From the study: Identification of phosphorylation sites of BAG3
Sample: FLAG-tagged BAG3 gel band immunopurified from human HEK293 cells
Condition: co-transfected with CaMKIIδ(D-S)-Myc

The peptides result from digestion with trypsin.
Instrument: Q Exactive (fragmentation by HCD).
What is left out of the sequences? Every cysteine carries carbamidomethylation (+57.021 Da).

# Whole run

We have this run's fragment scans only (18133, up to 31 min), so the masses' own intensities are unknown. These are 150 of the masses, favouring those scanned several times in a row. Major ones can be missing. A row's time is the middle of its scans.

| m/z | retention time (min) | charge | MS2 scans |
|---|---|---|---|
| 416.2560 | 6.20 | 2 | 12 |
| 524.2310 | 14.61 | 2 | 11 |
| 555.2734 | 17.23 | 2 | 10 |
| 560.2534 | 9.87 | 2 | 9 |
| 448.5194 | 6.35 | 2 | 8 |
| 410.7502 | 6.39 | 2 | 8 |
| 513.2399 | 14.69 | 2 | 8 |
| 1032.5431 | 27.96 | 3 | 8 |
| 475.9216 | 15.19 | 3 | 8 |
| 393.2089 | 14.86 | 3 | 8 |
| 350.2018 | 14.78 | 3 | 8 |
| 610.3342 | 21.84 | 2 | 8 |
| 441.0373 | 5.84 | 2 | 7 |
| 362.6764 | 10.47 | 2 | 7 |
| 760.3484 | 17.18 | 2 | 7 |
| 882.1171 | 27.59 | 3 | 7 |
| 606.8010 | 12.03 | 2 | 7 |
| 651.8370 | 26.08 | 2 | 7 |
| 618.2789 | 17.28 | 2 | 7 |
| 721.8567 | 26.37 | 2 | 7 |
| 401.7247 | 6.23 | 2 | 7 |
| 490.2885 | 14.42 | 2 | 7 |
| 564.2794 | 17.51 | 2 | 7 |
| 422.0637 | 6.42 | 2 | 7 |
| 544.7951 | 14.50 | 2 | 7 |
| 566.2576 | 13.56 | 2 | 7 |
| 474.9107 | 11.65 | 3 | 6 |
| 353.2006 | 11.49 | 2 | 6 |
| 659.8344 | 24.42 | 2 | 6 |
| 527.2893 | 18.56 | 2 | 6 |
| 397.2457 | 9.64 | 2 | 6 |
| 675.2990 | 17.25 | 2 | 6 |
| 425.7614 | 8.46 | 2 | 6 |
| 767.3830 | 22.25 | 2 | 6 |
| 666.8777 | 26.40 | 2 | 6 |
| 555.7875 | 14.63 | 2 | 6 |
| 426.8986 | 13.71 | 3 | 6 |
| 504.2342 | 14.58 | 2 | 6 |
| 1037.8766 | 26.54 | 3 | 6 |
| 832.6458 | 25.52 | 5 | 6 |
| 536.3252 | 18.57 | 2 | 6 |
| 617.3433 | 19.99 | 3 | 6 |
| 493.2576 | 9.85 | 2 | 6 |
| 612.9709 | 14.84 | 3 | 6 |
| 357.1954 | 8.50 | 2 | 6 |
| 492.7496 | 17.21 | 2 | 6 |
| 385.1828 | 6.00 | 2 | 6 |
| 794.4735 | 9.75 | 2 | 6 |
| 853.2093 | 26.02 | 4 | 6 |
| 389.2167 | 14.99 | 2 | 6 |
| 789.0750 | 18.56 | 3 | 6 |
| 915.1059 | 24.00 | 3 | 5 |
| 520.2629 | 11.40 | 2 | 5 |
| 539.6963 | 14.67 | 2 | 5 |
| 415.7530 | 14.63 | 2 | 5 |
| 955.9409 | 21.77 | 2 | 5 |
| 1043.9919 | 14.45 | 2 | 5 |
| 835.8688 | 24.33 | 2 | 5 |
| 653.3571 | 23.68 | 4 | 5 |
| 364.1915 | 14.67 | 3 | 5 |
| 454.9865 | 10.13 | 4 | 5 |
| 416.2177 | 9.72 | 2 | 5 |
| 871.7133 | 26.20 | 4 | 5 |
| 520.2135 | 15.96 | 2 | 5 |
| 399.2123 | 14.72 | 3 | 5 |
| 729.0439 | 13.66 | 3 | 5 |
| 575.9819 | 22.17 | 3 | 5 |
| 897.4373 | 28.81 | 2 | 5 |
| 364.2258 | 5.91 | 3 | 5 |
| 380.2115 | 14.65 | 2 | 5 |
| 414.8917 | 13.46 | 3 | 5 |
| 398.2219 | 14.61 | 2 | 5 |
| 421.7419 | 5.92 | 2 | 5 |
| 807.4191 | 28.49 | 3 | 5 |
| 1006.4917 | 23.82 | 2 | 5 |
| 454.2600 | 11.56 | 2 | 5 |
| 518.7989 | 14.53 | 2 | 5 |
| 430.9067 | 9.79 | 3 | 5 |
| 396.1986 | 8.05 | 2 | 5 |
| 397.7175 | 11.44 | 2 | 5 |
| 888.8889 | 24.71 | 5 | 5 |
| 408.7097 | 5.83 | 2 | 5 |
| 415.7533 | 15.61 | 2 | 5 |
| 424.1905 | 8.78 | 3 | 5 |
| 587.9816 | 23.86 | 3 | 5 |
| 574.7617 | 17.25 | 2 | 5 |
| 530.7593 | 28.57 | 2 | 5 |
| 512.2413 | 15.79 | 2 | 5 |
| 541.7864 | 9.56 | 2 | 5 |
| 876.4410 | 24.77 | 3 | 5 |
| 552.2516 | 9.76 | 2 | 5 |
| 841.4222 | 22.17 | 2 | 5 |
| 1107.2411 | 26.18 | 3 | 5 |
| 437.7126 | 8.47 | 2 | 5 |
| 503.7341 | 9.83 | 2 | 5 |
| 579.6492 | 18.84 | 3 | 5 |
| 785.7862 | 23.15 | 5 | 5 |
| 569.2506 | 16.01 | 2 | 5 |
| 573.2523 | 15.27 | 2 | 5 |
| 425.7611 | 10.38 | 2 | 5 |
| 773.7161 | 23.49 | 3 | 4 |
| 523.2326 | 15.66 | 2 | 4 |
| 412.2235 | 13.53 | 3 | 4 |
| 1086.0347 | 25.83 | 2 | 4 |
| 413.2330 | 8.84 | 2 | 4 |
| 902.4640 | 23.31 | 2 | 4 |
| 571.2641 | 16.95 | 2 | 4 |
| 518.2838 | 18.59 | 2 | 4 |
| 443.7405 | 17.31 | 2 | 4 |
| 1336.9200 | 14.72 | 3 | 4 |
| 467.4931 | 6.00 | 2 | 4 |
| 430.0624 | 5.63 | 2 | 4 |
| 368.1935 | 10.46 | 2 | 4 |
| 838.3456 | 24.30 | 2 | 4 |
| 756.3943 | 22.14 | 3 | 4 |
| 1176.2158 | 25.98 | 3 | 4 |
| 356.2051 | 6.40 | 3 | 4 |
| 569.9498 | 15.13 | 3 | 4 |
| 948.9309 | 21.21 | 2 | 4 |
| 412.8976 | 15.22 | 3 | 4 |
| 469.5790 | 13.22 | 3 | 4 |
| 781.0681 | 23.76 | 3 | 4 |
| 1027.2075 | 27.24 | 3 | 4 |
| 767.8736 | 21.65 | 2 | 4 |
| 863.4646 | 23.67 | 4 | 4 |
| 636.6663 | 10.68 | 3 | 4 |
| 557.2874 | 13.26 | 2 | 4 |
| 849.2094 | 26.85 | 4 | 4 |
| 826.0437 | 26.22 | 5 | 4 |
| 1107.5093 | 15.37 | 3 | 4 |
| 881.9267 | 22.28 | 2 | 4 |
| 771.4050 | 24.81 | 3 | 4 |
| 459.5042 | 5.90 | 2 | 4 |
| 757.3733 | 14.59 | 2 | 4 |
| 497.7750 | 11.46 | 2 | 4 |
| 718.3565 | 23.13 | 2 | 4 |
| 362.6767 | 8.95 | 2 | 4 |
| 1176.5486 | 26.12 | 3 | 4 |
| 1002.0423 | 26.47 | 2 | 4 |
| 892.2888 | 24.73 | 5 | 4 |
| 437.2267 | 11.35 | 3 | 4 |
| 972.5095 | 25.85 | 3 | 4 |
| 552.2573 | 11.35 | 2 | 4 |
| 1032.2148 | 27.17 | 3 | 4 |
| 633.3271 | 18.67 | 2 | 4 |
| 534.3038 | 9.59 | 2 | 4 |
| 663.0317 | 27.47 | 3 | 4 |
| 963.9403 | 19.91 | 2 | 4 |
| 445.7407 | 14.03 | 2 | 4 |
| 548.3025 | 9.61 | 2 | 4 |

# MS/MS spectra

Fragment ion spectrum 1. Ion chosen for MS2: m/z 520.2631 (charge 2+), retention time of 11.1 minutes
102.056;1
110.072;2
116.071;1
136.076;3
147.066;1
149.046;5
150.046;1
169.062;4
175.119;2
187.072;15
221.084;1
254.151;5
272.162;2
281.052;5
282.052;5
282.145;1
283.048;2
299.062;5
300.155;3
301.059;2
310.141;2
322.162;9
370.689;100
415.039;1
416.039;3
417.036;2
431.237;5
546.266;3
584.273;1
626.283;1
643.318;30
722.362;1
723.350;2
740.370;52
Fragment assignments:
- y1, 175.119
- y3, 431.237
- y4, 546.266
- y5, 643.318
- y5^2+, 322.162
- y6, 740.370
- y6^2+, 370.689
- b2, 187.072
- b3, 300.155
- y6-H2O, 722.362
- y6-NH3, 723.350
- b2-H2O, 169.062
- b3-H2O, 282.145
- a1, 102.056
- a3, 272.162
- int(PPD), 310.141
Sequence: EGIPPDQQR, probability 0.99

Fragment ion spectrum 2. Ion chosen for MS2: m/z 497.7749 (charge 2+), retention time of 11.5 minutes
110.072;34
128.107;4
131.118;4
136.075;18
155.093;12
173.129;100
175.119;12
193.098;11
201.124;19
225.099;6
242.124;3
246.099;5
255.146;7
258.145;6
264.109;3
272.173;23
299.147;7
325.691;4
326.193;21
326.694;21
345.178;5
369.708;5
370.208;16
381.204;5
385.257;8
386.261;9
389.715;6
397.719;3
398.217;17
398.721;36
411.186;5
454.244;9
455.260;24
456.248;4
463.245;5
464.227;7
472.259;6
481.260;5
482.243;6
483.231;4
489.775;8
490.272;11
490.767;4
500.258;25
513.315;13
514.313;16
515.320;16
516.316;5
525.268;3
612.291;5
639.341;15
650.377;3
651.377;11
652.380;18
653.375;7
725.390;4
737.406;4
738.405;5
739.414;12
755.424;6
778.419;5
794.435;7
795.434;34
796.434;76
Fragment assignments:
- y1, 175.119
- y2, 272.173
- y3, 385.257
- y4, 513.315
- y5, 650.377
- y5^2+, 325.691
- y6, 737.406
- y7, 794.435
- y7^2+, 397.719
- b2, 201.124
- b3, 258.145
- b4, 345.178
- y2-NH3, 255.146
- b5-H2O, 464.227
- a2, 173.129
- imm H, 110.072
Sequence: SLGSHQLPR, probability 0.99

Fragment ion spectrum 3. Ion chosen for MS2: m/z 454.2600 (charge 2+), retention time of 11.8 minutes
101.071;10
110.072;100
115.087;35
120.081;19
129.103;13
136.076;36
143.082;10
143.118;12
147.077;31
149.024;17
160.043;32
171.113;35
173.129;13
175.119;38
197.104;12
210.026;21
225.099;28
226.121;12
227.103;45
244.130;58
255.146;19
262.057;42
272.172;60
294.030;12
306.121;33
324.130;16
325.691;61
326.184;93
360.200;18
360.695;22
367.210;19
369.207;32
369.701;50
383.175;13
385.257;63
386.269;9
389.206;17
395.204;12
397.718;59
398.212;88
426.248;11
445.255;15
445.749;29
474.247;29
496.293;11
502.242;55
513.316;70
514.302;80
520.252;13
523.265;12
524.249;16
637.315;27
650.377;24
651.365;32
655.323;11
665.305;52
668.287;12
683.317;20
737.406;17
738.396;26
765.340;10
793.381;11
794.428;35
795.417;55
Fragment assignments:
- y1, 175.119
- y3, 385.257
- y4, 513.316
- y5, 650.377
- y5^2+, 325.691
- b3, 395.204
- b4, 523.265
- y4-NH3, 496.293
- precursor-H2O^2+, 445.255
- precursor-NH3^2+, 445.749
- imm Q, 101.071
- imm H, 110.072
Sequence: KEHQPLR, probability 0.85

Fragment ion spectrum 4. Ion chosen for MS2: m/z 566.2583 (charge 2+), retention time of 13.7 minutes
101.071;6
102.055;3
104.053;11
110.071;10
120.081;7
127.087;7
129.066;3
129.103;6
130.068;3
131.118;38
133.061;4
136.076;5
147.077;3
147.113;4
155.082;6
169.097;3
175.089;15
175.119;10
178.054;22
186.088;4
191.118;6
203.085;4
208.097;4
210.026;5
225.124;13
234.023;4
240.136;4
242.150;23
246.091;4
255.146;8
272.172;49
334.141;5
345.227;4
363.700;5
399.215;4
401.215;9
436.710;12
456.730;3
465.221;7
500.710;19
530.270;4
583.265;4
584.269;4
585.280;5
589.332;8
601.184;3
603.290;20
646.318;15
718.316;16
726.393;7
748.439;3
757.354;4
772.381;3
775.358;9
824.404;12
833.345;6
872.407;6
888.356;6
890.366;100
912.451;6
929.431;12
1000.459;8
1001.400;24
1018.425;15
Fragment assignments:
- y1, 175.119
- y3, 345.227
- y6, 646.318
- y7, 775.358
- y8, 872.407
- y8^2+, 436.710
- y9, 929.431
- y9^2+, 465.221
- y10, 1000.459
- b2, 203.085
- y7-H2O, 757.354
- a2, 175.089
- imm E, 102.055
- imm M, 104.053
Sequence: MAGPEGEDLGR, probability 0.99

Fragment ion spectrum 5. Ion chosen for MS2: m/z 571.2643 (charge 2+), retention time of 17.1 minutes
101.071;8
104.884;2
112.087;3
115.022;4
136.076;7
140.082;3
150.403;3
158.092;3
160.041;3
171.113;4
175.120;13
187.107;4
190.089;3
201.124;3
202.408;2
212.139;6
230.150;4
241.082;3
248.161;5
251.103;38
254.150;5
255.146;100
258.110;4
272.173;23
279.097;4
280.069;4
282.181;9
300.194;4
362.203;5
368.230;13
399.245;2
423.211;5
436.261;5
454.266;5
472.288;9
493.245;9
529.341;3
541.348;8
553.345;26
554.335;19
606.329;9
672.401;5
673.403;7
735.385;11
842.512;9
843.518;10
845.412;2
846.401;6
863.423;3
Fragment assignments:
- y2, 248.161
- y3, 362.203
- y4, 493.245
- y5, 606.329
- y7, 863.423
- b2, 279.097
- y2-H2O, 230.150
- y7-H2O, 845.412
- y7-NH3, 846.401
- y7-H2O^2+, 423.211
- a2, 251.103
- imm Q, 101.071
- imm Y, 136.076
Sequence: DYQELMNTK, probability 0.99

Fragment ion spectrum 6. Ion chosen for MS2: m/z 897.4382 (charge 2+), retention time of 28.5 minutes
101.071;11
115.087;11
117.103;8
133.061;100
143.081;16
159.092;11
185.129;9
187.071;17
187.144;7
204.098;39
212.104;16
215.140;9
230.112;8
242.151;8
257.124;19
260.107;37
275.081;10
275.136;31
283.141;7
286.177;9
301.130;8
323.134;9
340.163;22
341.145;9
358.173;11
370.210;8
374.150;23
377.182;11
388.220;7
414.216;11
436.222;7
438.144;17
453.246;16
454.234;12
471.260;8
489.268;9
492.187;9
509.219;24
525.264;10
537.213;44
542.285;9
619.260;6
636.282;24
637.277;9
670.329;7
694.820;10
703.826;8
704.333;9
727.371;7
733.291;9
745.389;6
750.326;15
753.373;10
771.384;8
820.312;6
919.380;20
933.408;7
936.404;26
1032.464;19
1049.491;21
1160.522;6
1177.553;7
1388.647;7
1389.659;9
Fragment assignments:
- y1, 133.061
- y2, 204.098
- y3, 275.136
- y4, 388.220
- y5, 489.268
- y7, 745.389
- b2, 260.107
- b3, 374.150
- b4, 537.213
- b5, 636.282
- b6, 750.326
- b7, 936.404
- b8, 1049.491
- b9, 1177.553
- y2-NH3, 187.071
- y3-H2O, 257.124
- y4-H2O, 370.210
- y5-H2O, 471.260
- y7-H2O, 727.371
- b5-NH3, 619.260
- b7-NH3, 919.380
- b8-NH3, 1032.464
- b9-NH3, 1160.522
- b11-H2O, 1388.647
- a4, 509.219
- int(AA-CO), 115.087
- int(AA), 143.081
- int(IA), 185.129
- int(TI-CO), 187.144
- int(QT-H2O), 212.104
- int(TI), 215.140
- int(QT), 230.112
- int(IQ), 242.151
- int(CN), 275.081
- int(TIA), 286.177
- int(NW), 301.130
- int(QQT-H2O), 340.163
- int(QQT), 358.173
- int(NYV), 377.182
- int(NWI), 414.216
- int(CNY), 438.144
- imm Q, 101.071
- imm W, 159.092
- b11-H2O isotope, 1389.659
Sequence: VCNYVNWIQQTIAAN, probability 0.99

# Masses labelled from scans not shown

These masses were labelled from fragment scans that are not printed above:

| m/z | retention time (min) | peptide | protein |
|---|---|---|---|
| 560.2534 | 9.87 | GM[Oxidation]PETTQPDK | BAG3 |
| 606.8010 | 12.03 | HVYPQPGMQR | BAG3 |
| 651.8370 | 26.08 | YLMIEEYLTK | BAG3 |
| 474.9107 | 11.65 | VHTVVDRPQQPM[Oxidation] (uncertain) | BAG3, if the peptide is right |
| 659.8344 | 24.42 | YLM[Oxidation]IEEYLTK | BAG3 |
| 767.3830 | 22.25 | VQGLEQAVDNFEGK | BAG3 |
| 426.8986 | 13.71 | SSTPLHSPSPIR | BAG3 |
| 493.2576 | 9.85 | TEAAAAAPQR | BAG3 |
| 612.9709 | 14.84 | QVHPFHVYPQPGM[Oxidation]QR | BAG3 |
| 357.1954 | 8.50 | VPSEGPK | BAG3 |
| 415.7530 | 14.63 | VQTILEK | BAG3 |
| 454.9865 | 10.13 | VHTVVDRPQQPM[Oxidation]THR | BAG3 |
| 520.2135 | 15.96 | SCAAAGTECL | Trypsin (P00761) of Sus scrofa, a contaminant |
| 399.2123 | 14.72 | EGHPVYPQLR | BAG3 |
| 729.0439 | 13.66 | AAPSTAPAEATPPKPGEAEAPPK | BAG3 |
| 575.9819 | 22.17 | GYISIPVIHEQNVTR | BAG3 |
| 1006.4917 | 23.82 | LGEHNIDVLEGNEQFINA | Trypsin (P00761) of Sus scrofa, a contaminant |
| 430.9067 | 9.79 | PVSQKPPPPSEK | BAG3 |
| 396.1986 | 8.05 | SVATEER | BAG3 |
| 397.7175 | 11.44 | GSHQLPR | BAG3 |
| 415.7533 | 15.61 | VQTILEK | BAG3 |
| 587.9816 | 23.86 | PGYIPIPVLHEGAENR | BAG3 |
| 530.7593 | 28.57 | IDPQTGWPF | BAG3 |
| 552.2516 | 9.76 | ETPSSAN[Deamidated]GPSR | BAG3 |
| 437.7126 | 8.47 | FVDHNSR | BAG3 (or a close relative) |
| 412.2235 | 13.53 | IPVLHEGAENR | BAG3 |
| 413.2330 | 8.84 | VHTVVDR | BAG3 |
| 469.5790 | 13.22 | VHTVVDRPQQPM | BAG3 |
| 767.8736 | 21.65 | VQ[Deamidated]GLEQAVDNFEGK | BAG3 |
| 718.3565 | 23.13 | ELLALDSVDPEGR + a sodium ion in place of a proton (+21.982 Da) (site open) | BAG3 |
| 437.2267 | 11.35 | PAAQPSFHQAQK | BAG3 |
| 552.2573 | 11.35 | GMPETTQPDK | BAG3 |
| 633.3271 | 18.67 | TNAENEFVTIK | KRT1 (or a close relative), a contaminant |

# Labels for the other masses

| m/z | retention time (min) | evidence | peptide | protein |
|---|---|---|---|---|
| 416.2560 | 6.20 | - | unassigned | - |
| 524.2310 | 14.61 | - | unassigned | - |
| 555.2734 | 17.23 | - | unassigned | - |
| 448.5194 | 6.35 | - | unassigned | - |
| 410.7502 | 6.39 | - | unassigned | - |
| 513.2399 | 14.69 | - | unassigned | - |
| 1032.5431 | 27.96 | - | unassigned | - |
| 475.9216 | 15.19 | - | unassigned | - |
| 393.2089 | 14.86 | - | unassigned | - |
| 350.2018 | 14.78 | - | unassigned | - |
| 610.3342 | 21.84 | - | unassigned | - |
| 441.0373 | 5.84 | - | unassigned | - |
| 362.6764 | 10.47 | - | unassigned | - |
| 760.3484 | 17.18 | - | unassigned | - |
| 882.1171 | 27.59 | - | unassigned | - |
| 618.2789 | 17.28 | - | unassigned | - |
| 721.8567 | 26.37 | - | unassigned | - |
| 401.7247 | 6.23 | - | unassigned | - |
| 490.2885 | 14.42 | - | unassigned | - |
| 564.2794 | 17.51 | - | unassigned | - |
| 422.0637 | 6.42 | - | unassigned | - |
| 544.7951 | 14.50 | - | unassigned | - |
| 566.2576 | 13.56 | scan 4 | MAGPEGEDLGR | AP5B1 |
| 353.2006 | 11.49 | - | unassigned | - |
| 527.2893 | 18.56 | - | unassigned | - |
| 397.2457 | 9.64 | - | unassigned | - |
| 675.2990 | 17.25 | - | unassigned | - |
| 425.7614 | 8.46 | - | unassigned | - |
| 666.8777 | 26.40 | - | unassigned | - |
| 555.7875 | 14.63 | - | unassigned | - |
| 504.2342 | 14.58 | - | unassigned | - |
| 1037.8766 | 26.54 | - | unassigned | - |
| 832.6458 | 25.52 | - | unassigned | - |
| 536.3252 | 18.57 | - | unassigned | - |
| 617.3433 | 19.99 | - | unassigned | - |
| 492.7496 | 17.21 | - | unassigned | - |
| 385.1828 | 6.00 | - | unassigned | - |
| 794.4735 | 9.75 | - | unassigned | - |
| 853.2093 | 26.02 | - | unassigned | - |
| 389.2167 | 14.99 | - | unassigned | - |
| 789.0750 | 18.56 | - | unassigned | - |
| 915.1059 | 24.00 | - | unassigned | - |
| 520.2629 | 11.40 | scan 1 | EGIPPDQQR | UBA52 (or a close relative) |
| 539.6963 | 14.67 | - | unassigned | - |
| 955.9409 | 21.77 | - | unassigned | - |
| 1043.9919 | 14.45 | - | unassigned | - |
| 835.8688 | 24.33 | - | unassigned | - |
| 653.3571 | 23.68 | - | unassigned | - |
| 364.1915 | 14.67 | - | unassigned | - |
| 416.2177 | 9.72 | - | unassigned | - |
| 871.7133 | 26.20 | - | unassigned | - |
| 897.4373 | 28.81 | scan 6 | VCNYVNWIQQTIAAN | Trypsin (P00761) of Sus scrofa, a contaminant |
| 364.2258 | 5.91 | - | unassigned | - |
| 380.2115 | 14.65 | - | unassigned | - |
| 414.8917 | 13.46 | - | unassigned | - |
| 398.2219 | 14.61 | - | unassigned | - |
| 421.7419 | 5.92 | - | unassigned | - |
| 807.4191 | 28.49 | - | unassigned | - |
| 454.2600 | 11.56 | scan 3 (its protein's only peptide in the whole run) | KEHQPLR | MACF1 (rests on one peptide) |
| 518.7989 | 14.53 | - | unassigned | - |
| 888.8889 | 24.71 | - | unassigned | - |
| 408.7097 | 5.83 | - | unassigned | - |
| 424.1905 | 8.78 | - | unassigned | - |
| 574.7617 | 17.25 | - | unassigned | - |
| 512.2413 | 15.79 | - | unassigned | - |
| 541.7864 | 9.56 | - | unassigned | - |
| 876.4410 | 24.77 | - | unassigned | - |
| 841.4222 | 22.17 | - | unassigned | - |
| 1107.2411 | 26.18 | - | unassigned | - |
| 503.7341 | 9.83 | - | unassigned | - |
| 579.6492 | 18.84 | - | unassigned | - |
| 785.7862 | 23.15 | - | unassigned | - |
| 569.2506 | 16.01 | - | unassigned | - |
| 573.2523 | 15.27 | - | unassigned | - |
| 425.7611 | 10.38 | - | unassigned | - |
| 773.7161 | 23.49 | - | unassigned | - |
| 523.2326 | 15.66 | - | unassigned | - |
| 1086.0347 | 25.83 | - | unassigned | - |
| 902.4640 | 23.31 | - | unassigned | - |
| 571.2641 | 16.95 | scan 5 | DYQELMNTK | KRT1 (or a close relative), a contaminant |
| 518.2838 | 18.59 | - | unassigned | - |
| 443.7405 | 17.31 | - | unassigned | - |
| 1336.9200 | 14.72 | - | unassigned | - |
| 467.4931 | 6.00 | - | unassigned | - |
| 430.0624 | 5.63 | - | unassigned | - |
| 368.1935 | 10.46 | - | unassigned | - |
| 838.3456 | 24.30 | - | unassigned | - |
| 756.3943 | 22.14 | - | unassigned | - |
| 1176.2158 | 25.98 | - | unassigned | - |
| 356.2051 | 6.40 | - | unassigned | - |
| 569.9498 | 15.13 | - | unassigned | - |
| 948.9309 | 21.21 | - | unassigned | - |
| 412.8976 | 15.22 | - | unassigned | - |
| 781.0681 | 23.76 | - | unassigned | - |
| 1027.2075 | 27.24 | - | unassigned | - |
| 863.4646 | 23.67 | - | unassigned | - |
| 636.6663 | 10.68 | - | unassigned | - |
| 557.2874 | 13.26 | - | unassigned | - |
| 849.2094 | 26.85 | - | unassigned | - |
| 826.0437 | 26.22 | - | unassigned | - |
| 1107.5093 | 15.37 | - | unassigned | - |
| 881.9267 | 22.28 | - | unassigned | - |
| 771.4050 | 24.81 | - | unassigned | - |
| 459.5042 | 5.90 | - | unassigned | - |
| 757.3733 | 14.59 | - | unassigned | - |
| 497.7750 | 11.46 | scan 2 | SLGSHQLPR | BAG3 |
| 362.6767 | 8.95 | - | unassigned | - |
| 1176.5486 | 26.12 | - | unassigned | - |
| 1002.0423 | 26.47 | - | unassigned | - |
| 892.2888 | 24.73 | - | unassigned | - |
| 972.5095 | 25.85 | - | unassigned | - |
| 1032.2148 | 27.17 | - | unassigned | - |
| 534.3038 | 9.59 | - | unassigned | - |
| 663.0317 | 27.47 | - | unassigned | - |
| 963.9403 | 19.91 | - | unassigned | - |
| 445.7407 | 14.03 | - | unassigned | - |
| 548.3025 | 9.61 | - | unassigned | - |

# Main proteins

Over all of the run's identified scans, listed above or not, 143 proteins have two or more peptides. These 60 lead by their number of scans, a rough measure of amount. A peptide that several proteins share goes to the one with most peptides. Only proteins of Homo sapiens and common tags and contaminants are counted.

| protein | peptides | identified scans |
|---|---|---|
| BAG family molecular chaperone regulator 3 (BAG3, O95817) | 262 | 707 |
| Trypsin (P00761, Sus scrofa), a common contaminant | 53 | 176 |
| Keratin, type II cytoskeletal 1 (KRT1, P04264), a common contaminant | 46 | 69 |
| Albumin (ALB, P02769, Bos taurus), a common contaminant | 53 | 62 |
| Keratin, type I cytoskeletal 10 (KRT10, P13645), a common contaminant | 36 | 47 |
| Keratin, type I cytoskeletal 9 (KRT9, P35527), a common contaminant | 31 | 47 |
| ATP-dependent RNA helicase DDX1 (DDX1, Q92499) | 39 | 46 |
| Heat shock protein HSP 90-alpha (HSP90AA1, P07900) | 29 | 34 |
| DNA replication licensing factor MCM7 (MCM7, P33993) | 31 | 33 |
| Keratin, type II cytoskeletal 2 epidermal (KRT2, P35908), a common contaminant | 29 | 32 |
| Probable ATP-dependent RNA helicase DDX17 (DDX17, Q92841) | 25 | 32 |
| ATP-dependent RNA helicase DHX15 (DHX15, O43143) | 24 | 29 |
| Segment polarity protein dishevelled homolog DVL-2 (DVL2, O14641) | 23 | 29 |
| Heat shock cognate 71 kDa protein (HSPA8, P11142) | 22 | 29 |
| Heat shock 70 kDa protein 1A (HSPA1A, P0DMV8) | 23 | 28 |
| 26S proteasome non-ATPase regulatory subunit 2 (PSMD2, Q13200) | 24 | 26 |
| FMR1-interacting protein NUFIP2 (NUFIP2, Q7Z417) | 17 | 22 |
| Melanoma-associated antigen D2 (MAGED2, Q9UNF1) | 19 | 20 |
| Plakophilin-2 (PKP2, Q99959) | 18 | 18 |
| Keratin, type II cytoskeletal 5 (KRT5, P13647), a common contaminant | 17 | 17 |
| Heterogeneous nuclear ribonucleoprotein M (HNRNPM, P52272) | 17 | 17 |
| ATP-dependent RNA helicase DDX3X (DDX3X, O00571) | 17 | 17 |
| Cold shock domain-containing protein E1 (CSDE1, O75534) | 16 | 17 |
| Src substrate cortactin (CTTN, Q14247) | 16 | 17 |
| Heterogeneous nuclear ribonucleoprotein U-like protein 1 (HNRNPUL1, Q9BUJ2) | 15 | 17 |
| Importin subunit beta-1 (KPNB1, Q14974) | 15 | 17 |
| Polyadenylate-binding protein 1 (PABPC1, P11940) | 15 | 16 |
| Transitional endoplasmic reticulum ATPase (VCP, P55072) | 15 | 16 |
| Telomere length regulation protein TEL2 homolog (TELO2, Q9Y4R8) | 15 | 15 |
| Threonine--tRNA ligase 1, cytoplasmic (TARS1, P26639) | 15 | 15 |
| Endoplasmic reticulum chaperone BiP (HSPA5, P11021) | 14 | 15 |
| Ubiquitin-ribosomal protein eL40 fusion protein (UBA52, P62987) (or a close relative) | 6 | 15 |
| Heterogeneous nuclear ribonucleoprotein R (HNRNPR, O43390) | 14 | 14 |
| Heat shock protein HSP 90-beta (HSP90AB1, P08238) | 14 | 14 |
| Angiomotin-like protein 1 (AMOTL1, Q8IY63) | 12 | 14 |
| RNA-binding protein EWS (EWSR1, Q01844) | 10 | 14 |
| Ribonucleoside-diphosphate reductase large subunit (RRM1, P23921) | 13 | 13 |
| RNA-binding protein FXR2 (FXR2, P51116) | 12 | 13 |
| Far upstream element-binding protein 2 (KHSRP, Q92945) | 12 | 13 |
| Nucleolar RNA helicase 2 (DDX21, Q9NR30) | 12 | 13 |
| Keratin, type I cytoskeletal 14 (KRT14, P02533), a common contaminant | 11 | 13 |
| A-kinase anchor protein 8 (AKAP8, O43823) | 12 | 12 |
| Interleukin enhancer-binding factor 3 (ILF3, Q12906) | 11 | 12 |
| Clathrin interactor 1 (CLINT1, Q14677) | 11 | 12 |
| Transducin beta-like protein 3 (TBL3, Q12788) | 11 | 11 |
| Serine/threonine-protein kinase TBK1 (TBK1, Q9UHD2) | 11 | 11 |
| Protein PALS1 (PALS1, Q8N3R9) | 10 | 10 |
| Plakophilin-3 (PKP3, Q9Y446) | 10 | 10 |
| Double-strand break repair protein MRE11 (MRE11, P49959) | 10 | 10 |
| DNA replication licensing factor MCM5 (MCM5, P33992) | 10 | 10 |
| Elongation factor 2 (EEF2, P13639) | 9 | 9 |
| Melanoma-associated antigen D1 (MAGED1, Q9Y5V3) | 9 | 9 |
| BLOC-2 complex member HPS6 (HPS6, Q86YV9) | 9 | 9 |
| A-kinase anchor protein 8-like (AKAP8L, Q9ULX6) | 8 | 8 |
| Cleavage and polyadenylation specificity factor subunit 3 (CPSF3, Q9UKF6) | 8 | 8 |
| Eukaryotic translation initiation factor 4B (EIF4B, P23588) | 7 | 7 |
| Cullin-1 (CUL1, Q13616) | 7 | 7 |
| Protein transport protein Sec23B (SEC23B, Q15437) | 7 | 7 |
| Spartin (SPART, Q8N0X7) | 7 | 7 |
| Polyadenylate-binding protein 4 (PABPC4, Q13310) | 6 | 7 |